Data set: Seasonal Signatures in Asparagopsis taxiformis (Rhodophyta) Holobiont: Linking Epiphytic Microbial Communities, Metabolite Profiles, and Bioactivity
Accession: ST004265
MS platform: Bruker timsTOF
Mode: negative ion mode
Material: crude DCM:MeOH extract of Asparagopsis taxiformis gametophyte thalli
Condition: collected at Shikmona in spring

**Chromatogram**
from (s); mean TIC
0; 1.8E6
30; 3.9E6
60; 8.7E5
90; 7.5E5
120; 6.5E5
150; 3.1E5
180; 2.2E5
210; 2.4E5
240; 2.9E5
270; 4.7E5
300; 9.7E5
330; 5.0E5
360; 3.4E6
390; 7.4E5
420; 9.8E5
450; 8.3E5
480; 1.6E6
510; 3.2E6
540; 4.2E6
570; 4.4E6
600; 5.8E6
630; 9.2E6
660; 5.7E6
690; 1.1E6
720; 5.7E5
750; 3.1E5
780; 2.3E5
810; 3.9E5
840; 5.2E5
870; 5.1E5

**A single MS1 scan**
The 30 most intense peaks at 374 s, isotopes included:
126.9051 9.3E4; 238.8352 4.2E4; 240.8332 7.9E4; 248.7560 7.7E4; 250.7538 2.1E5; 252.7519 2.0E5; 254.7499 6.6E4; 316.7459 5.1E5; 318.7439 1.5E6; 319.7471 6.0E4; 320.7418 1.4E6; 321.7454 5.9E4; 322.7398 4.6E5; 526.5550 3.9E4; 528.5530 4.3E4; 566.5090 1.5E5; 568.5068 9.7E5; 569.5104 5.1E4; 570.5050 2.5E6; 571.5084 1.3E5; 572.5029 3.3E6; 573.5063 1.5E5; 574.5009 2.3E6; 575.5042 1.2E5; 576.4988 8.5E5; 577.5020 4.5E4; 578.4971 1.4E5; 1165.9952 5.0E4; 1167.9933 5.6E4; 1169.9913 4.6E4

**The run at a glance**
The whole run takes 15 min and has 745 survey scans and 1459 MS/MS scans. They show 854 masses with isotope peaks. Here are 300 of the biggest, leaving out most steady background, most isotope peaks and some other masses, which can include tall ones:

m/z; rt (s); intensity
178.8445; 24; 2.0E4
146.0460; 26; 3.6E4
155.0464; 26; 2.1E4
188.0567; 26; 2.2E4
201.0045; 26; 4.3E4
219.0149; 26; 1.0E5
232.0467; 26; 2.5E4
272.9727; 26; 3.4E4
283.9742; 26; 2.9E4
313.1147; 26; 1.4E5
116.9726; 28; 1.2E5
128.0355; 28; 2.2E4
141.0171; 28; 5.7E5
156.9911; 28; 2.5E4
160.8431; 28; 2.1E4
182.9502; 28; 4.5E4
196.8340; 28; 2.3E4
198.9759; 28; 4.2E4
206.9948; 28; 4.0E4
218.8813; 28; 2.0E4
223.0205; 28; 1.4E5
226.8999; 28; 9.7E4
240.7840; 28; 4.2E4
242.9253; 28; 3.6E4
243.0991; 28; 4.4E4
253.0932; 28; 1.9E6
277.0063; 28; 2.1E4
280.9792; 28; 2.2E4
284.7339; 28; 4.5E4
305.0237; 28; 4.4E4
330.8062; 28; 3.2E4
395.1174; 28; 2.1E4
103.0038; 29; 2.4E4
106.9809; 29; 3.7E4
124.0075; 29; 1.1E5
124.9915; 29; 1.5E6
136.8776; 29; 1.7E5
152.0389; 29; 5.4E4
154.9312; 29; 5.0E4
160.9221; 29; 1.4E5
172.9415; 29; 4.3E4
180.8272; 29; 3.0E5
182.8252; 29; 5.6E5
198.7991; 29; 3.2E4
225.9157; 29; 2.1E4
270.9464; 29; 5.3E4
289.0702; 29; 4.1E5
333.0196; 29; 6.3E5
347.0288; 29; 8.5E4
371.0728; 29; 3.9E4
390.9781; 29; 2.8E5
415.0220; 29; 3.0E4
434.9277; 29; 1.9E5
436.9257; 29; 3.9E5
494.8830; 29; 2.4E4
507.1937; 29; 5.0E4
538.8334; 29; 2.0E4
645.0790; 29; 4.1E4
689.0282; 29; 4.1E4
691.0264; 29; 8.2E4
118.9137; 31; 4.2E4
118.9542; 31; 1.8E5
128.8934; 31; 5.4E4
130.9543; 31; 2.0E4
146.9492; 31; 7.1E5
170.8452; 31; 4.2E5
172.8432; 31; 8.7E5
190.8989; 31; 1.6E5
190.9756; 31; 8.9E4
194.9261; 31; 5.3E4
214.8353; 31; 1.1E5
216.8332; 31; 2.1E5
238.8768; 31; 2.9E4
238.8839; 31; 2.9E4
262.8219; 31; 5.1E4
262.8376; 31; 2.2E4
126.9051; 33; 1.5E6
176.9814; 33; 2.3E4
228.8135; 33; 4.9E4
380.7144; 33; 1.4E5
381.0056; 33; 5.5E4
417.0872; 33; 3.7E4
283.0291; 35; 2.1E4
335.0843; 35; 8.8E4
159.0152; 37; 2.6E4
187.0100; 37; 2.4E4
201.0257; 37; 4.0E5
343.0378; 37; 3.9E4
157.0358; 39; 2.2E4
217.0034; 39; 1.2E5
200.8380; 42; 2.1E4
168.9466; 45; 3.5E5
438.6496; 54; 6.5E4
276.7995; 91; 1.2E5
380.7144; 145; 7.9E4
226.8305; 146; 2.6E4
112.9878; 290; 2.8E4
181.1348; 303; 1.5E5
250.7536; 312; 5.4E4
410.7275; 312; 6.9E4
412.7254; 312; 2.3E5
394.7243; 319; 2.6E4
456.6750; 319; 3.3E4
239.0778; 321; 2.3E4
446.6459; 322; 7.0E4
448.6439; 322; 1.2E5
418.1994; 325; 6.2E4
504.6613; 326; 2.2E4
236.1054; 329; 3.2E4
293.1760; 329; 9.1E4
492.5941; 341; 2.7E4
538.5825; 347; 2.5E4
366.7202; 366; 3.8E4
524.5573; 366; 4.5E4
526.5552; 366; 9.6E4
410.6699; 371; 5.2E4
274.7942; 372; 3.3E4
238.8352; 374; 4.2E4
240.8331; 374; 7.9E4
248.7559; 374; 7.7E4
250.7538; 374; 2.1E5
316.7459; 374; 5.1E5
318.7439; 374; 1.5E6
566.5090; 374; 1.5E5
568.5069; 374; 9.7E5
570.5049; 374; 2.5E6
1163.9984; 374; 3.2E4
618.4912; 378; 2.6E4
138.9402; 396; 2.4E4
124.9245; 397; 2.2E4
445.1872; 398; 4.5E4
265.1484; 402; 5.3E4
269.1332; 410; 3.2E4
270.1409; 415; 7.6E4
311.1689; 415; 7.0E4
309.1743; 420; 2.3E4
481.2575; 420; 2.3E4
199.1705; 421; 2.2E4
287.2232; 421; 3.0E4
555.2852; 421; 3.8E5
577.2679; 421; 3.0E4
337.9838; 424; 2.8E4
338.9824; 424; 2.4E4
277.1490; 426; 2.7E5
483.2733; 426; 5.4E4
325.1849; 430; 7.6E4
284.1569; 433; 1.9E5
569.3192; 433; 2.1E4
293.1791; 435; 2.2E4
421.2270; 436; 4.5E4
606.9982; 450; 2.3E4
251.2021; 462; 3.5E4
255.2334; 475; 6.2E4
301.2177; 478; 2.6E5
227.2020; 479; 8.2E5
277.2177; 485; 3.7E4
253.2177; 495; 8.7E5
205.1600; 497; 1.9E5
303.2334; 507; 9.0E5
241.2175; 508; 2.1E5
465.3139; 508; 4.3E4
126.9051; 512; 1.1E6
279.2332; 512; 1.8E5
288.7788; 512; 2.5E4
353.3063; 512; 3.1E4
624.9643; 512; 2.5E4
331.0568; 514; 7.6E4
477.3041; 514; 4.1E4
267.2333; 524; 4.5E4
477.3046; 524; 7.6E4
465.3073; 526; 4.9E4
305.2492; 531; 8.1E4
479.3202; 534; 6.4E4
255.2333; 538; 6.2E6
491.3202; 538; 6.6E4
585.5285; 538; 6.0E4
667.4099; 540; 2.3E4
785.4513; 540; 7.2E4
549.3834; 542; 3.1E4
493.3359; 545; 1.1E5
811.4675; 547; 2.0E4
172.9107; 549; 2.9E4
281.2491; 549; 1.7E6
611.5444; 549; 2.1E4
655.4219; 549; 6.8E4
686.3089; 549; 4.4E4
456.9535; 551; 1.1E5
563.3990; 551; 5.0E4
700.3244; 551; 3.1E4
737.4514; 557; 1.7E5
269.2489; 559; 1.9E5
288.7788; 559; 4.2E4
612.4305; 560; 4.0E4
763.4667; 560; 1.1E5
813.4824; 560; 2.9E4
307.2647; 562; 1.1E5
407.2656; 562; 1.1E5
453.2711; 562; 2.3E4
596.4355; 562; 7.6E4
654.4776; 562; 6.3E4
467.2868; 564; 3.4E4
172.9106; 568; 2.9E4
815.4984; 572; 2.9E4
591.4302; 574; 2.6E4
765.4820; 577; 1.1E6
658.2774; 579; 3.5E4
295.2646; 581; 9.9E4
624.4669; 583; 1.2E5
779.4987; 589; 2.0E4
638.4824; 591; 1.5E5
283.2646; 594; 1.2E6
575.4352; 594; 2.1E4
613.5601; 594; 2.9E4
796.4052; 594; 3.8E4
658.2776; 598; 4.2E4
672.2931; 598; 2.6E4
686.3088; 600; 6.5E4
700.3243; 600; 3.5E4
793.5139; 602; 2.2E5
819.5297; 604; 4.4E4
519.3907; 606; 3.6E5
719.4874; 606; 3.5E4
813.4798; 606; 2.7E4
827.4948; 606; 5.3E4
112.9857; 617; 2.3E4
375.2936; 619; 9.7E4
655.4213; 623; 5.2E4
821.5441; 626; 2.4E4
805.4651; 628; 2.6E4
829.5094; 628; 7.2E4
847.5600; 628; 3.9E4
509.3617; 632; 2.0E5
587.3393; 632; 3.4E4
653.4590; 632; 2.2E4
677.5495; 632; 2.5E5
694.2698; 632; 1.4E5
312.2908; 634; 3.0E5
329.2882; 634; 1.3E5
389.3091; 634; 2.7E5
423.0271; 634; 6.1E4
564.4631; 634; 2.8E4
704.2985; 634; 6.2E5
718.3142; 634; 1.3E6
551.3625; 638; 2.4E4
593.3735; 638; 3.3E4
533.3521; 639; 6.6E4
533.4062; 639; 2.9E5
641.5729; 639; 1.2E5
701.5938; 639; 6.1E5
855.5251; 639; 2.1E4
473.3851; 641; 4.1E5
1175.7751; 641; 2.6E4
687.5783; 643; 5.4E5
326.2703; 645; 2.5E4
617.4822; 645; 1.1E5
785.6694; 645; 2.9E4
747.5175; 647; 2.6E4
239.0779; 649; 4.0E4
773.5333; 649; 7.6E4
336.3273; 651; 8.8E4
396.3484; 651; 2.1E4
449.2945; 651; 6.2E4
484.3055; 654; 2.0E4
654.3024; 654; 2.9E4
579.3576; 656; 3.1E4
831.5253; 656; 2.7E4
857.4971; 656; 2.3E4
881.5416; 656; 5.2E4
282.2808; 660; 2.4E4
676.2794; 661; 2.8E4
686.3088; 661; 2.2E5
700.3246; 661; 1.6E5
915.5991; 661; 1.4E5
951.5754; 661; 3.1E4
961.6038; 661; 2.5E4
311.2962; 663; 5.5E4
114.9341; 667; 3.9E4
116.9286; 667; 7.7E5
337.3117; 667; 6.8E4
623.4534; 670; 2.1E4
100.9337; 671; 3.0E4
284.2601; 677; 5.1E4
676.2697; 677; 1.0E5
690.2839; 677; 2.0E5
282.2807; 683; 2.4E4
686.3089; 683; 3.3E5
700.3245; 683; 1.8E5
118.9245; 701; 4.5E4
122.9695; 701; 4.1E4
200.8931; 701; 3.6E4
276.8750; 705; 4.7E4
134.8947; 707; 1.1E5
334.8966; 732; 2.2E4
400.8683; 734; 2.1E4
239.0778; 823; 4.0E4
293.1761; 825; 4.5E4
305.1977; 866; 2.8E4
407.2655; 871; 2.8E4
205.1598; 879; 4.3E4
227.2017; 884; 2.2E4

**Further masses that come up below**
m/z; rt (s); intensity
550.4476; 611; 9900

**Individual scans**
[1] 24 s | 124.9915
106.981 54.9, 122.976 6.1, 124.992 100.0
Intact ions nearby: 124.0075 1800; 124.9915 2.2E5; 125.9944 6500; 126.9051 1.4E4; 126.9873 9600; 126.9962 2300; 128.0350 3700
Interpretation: Ion C2H5O4S-, likely [M-H]- of C2H6O4S; structure open.
Candidates for C2H6O4S [M-H]-, with the chance of each:
- Isethionic acid, O=S(=O)(O)CCO, p=0.50
- 1-hydroxyethane-1-sulfonic acid, CC(O)S(=O)(=O)O, p=0.05
- other, p=0.45

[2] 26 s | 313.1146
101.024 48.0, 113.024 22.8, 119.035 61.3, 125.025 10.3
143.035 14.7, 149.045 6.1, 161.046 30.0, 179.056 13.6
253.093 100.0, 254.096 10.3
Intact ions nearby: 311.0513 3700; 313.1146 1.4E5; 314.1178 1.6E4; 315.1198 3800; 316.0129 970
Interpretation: Ion C11H21O10-, likely [M+CH3COO]- of C9H18O8; structure open.
Candidates for C9H18O8 [M+CH3COO]-, with the chance of each:
- 3-(2,3-dihydroxypropoxy)-6-(hydroxymethyl)oxane-2,4,5-triol, OCC(O)COC1C(O)OC(CO)C(O)C1O, p=0.19
- OCC(O)COC1OC(CO)C(O)C(O)C1O, p=0.12
- 2-(alpha-galactosyl)glycerol, OCC(CO)OC1OC(CO)C(O)C(O)C1O, p=0.09
- 6-(2,3-dihydroxypropoxymethyl)oxane-2,3,4,5-tetrol, OCC(O)COCC1OC(O)C(O)C(O)C1O, p=0.03
- other, p=0.57

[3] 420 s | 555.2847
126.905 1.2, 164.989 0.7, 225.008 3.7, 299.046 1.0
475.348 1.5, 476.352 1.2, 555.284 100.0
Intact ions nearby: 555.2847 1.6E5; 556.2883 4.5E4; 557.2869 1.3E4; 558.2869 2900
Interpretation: Ion C25H47O11S-, likely [M-H]- of C25H48O11S; structure open.

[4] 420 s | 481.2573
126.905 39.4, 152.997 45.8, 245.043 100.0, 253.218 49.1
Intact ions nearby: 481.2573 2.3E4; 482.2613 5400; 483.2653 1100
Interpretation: Ion C22H42O9P-, likely [M-H]- of C22H43O9P; structure open.

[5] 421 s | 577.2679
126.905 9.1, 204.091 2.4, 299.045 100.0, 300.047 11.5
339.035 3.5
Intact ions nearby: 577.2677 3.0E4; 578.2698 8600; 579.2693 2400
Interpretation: Elutes with scan 3, and the two masses fit one molecule, C25H48O11S, as [M-H]- there and [M+Na-2H]- here. A weak lead: SQMG 16:0, C25H48O11S, [M+Na-2H]-. This ion alone may not settle the call.

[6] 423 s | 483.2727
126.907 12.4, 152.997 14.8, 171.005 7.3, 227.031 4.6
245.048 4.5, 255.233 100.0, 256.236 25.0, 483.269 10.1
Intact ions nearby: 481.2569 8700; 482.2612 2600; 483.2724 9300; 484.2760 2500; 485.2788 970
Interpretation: Lipid LPG 16:0 (C22H45O9P, [M-H]-), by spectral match.

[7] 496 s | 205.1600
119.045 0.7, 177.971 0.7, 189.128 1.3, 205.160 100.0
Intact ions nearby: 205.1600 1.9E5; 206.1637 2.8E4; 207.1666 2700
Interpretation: Ion C14H21O-, likely [M-H]- of C14H22O; structure open.

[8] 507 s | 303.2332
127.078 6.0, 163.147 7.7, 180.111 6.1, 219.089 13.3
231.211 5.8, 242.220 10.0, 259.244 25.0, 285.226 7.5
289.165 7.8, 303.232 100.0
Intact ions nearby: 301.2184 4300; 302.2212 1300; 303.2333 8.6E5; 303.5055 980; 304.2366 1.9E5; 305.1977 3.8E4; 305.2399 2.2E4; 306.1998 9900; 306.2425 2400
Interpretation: Ion C20H31O2-, likely [M-H]- of C20H32O2; structure open.

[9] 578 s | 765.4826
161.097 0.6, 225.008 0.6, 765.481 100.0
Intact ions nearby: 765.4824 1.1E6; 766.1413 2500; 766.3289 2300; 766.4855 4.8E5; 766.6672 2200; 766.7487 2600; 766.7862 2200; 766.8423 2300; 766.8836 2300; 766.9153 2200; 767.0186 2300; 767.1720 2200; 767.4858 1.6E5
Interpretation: A weak lead: SQDG 30:0, C39H74O12S, [M-H]-. A better scan would help confirm this.

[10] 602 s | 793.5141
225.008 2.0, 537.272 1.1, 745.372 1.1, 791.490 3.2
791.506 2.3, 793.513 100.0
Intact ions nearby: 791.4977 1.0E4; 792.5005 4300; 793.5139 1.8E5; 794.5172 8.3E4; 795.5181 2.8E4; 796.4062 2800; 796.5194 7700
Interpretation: Lipid: SQDG 32:0 (C41H78O12S, [M-H]-).

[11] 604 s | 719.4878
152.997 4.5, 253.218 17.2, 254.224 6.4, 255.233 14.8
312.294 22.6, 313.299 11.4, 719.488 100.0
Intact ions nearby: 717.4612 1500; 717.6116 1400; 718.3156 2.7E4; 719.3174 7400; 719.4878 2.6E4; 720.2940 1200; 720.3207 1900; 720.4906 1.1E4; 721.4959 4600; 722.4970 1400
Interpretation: PG 16:0_16:1, C38H73O10P, [M-H]-; phosphatidylglycerol (or its isomer BMP) by its class-specific fragments.

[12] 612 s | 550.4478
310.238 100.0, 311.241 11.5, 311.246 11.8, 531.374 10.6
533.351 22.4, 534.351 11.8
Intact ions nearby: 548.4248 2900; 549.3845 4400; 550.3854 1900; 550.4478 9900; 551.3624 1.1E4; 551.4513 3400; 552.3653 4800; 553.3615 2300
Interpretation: Tentatively CC(C)CCCCCCCC=CCCC(=O)OC(CCCCCCCCCCC(C)C)CC(=O)NCC(=O)O or a related isomer (C33H61NO5, [M-H]-).

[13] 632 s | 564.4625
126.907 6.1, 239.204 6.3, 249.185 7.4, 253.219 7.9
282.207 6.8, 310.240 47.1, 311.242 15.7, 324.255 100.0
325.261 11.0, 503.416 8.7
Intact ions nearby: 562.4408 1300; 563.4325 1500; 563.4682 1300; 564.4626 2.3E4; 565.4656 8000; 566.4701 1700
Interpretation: Ion C34H62NO5-, likely [M-H]- of C34H63NO5; structure open. Likely class: Carboxylic acids and derivatives.
Candidates for C34H63NO5 [M-H]-, with the chance of each:
- CC(C)CCCCCCCC=CCCC(=O)OC(CCCCCCCCCCCC(C)C)CC(=O)NCC(=O)O, p=0.30
- CCCCCC=CCCCCCCCC(=O)OC(CCCCCCCC)CCCCCCCC(=O)NCC(=O)O, p=0.27
- other, p=0.43

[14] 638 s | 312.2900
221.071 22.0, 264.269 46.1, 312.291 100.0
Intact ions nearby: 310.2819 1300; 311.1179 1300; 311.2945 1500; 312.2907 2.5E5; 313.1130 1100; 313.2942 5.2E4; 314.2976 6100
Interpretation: Ion C19H38NO2-, likely [M-H]- of C19H39NO2; structure open.
Candidates for C19H39NO2 [M-H]-, with the chance of each:
- CCCCCCCCCCCCCNC(CC(C)C)C(=O)O, p=0.15
- 2-aminononadecanoic acid, CCCCCCCCCCCCCCCCCC(N)C(=O)O, p=0.07
- other, p=0.78

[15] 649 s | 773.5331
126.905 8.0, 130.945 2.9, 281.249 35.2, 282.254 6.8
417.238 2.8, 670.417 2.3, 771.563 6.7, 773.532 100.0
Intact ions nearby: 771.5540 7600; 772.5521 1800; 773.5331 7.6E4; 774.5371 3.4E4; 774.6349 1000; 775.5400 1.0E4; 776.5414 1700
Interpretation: Ion C42H78O10P-, likely [M-H]- of C42H79O10P; structure open.

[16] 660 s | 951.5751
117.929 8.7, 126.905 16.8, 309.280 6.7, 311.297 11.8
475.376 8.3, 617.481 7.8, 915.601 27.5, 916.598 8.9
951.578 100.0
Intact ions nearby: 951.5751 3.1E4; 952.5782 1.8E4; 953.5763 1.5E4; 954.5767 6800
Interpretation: Ion C56H84ClO10-, likely [M+Cl]- of C56H84O10; structure open. This ion alone may not settle the call.

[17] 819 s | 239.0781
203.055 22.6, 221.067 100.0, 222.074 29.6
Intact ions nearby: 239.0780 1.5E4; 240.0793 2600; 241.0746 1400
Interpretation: Ion C8H15O8-, likely [M-H]- of C8H16O8; structure open. A better scan would help confirm this.

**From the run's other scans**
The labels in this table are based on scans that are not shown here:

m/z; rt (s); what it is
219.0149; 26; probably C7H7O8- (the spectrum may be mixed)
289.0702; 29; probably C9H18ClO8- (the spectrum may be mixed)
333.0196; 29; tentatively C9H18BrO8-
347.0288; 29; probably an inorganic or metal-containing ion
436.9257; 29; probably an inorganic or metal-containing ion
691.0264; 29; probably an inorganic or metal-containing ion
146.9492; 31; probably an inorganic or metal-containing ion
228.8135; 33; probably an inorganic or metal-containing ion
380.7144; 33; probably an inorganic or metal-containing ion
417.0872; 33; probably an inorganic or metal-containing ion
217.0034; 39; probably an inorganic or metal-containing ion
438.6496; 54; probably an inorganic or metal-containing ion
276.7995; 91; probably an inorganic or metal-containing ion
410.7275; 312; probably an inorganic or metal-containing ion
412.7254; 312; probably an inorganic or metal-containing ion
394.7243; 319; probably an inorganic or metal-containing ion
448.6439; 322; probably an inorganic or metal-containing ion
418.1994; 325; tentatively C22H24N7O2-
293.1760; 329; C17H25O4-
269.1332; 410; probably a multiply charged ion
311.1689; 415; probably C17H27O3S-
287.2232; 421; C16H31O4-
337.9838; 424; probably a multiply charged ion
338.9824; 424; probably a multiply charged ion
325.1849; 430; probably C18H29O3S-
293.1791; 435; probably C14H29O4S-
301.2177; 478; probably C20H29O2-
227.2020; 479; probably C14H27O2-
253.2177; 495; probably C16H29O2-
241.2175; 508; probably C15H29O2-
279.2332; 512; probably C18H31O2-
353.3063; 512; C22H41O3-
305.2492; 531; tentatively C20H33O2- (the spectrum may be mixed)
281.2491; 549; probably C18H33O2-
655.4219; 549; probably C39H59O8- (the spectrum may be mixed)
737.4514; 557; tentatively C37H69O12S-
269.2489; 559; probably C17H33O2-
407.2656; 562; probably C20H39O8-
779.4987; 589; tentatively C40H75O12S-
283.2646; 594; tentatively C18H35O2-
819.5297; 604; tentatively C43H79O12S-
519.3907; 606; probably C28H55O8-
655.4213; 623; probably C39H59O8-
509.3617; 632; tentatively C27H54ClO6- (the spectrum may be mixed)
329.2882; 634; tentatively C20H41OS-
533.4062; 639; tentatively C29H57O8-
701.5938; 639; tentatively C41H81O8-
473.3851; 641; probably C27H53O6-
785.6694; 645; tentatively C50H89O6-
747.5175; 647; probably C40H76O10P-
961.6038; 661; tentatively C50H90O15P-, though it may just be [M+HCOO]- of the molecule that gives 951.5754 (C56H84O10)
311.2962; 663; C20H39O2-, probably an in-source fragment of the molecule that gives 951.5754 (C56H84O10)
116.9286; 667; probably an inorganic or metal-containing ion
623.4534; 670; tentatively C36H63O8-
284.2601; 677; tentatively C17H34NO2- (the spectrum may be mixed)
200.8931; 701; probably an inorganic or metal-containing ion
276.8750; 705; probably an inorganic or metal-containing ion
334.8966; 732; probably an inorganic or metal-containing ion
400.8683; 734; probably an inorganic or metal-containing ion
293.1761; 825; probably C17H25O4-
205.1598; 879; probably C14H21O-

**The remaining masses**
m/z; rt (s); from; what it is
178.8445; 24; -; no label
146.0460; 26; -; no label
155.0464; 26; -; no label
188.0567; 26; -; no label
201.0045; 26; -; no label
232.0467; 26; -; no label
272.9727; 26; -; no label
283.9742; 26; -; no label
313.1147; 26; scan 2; probably C9H18O8 [M+CH3COO]-
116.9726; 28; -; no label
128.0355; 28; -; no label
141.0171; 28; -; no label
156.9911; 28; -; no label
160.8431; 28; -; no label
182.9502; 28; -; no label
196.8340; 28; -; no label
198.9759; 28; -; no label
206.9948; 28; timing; probably [M-H+CH3COONa]- of the molecule that gives 124.9915 (C2H6O4S)
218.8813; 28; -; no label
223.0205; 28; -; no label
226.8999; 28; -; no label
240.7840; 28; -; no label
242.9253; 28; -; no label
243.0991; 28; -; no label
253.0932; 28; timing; probably [M-H]- of the molecule that gives 313.1147 (C9H18O8)
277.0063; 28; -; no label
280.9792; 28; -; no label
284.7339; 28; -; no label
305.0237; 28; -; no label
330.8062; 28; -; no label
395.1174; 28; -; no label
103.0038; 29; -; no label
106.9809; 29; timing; probably [M-H-H2O]- of the molecule that gives 124.9915 (C2H6O4S)
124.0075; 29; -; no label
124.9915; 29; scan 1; probably C2H6O4S [M-H]-
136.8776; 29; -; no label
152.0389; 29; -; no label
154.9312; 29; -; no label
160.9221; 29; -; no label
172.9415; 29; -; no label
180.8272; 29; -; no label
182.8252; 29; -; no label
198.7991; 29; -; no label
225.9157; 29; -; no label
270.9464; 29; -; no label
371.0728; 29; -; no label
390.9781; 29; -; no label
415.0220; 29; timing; probably [M-H+CH3COONa]- of the molecule that gives 333.0196 (tentatively C9H19BrO8)
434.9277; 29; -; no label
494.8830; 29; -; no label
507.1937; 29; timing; probably [2M-H]- of the molecule that gives 289.0702 (C9H18O8)
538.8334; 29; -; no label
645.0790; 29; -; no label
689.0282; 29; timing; probably [2M+Na-2H]- of the molecule that gives 333.0196 (tentatively C9H19BrO8)
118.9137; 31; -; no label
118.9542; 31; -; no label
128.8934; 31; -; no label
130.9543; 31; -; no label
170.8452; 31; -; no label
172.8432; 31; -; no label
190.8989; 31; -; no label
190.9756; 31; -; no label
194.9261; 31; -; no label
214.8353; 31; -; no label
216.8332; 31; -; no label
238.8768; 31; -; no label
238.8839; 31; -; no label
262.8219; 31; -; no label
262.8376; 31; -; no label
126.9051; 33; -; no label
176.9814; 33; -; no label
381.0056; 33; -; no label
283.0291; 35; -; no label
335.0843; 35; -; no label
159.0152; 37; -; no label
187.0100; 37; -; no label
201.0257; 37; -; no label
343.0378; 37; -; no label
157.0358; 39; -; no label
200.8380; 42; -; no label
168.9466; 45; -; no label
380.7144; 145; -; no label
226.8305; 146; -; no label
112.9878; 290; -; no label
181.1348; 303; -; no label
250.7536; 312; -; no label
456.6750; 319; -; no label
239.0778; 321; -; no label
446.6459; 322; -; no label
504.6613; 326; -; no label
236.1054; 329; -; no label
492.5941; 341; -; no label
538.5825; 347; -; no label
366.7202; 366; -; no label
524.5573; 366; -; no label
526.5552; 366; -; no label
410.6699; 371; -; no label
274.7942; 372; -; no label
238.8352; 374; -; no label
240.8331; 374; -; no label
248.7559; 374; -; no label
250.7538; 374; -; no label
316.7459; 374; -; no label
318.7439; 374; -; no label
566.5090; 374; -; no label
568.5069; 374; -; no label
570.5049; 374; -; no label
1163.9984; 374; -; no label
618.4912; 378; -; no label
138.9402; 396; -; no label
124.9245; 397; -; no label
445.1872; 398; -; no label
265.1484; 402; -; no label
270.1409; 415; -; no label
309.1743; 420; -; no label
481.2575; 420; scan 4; probably C22H43O9P [M-H]-
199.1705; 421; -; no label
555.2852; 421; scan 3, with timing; probably [M-H]- of the molecule that gives 577.2679 (tentatively SQMG 16:0)
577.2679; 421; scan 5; tentatively SQMG 16:0, C25H48O11S [M+Na-2H]-
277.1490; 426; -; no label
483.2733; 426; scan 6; putatively LPG 16:0, C22H45O9P [M-H]-
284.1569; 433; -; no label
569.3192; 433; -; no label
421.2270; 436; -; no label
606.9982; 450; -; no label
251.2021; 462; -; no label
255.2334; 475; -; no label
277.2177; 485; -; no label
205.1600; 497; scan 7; probably C14H22O [M-H]-
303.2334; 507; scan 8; probably C20H32O2 [M-H]-
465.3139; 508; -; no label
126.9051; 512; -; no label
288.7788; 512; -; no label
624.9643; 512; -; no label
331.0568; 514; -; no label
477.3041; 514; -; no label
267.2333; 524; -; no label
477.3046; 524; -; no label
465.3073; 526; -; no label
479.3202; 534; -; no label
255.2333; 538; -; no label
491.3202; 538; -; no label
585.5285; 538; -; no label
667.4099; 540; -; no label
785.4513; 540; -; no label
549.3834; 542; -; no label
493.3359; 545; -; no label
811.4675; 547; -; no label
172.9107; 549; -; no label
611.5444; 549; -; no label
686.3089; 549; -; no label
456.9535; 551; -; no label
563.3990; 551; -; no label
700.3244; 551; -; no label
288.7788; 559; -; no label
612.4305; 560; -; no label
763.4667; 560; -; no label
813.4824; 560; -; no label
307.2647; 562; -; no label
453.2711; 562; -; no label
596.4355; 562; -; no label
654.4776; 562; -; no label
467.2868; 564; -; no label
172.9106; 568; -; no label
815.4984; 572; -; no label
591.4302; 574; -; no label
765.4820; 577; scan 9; tentatively SQDG 30:0, C39H74O12S [M-H]-
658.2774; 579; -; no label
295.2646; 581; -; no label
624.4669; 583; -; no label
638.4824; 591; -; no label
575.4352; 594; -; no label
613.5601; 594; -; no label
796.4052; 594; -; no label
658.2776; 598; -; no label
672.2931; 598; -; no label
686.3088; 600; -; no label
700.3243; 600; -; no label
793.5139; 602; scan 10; SQDG 32:0, C41H78O12S [M-H]-
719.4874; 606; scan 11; PG 16:0_16:1 or its isomer BMP, C38H73O10P [M-H]-
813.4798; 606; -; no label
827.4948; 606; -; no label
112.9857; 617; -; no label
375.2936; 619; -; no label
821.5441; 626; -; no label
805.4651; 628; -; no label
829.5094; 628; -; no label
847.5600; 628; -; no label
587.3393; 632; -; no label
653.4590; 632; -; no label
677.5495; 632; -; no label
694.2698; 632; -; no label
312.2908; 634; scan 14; probably C19H39NO2 [M-H]-
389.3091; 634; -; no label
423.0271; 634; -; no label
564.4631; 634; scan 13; probably C34H63NO5 [M-H]-
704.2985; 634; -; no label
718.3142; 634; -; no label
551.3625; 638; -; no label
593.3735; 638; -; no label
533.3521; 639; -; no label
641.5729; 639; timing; probably [M-H]- of the molecule that gives 701.5938 (tentatively C39H78O6)
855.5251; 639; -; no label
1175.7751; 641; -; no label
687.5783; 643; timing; probably [M+HCOO]- of the molecule that gives 701.5938 (tentatively C39H78O6)
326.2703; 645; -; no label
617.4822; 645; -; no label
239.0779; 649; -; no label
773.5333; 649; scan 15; probably C42H79O10P [M-H]-
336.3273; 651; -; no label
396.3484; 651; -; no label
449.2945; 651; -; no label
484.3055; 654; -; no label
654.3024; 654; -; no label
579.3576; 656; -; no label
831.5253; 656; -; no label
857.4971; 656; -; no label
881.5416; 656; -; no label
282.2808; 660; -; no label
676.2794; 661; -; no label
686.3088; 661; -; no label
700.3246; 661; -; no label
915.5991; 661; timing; probably [M-H]- of the molecule that gives 951.5754 (C56H84O10)
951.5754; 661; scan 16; probably C56H84O10 [M+Cl]-
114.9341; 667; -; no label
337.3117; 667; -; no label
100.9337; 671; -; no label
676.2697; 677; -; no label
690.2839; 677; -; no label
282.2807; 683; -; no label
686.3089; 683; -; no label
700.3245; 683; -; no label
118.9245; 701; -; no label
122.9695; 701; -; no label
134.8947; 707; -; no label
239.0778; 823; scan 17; probably C8H16O8 [M-H]-
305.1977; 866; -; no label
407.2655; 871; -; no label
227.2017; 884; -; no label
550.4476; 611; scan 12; tentatively CC(C)CCCCCCCC=CCCC(=O)OC(CCCCCCCCCCC(C)C)CC(=O)NCC(=O)O or an isomer, C33H61NO5 [M-H]-

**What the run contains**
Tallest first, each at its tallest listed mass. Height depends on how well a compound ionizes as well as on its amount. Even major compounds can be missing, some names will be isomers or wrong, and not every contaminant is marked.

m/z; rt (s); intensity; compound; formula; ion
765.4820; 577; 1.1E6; tentatively SQDG 30:0; C39H74O12S; [M-H]-
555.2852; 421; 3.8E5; tentatively SQMG 16:0; C25H48O11S; probably [M-H]-
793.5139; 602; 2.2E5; SQDG 32:0; C41H78O12S; [M-H]-
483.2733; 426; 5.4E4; putatively LPG 16:0; C22H45O9P; [M-H]-
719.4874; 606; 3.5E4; PG 16:0_16:1 or its isomer BMP; C38H73O10P; [M-H]-
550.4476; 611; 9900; tentatively CC(C)CCCCCCCC=CCCC(=O)OC(CCCCCCCCCCC(C)C)CC(=O)NCC(=O)O or an isomer; C33H61NO5; [M-H]-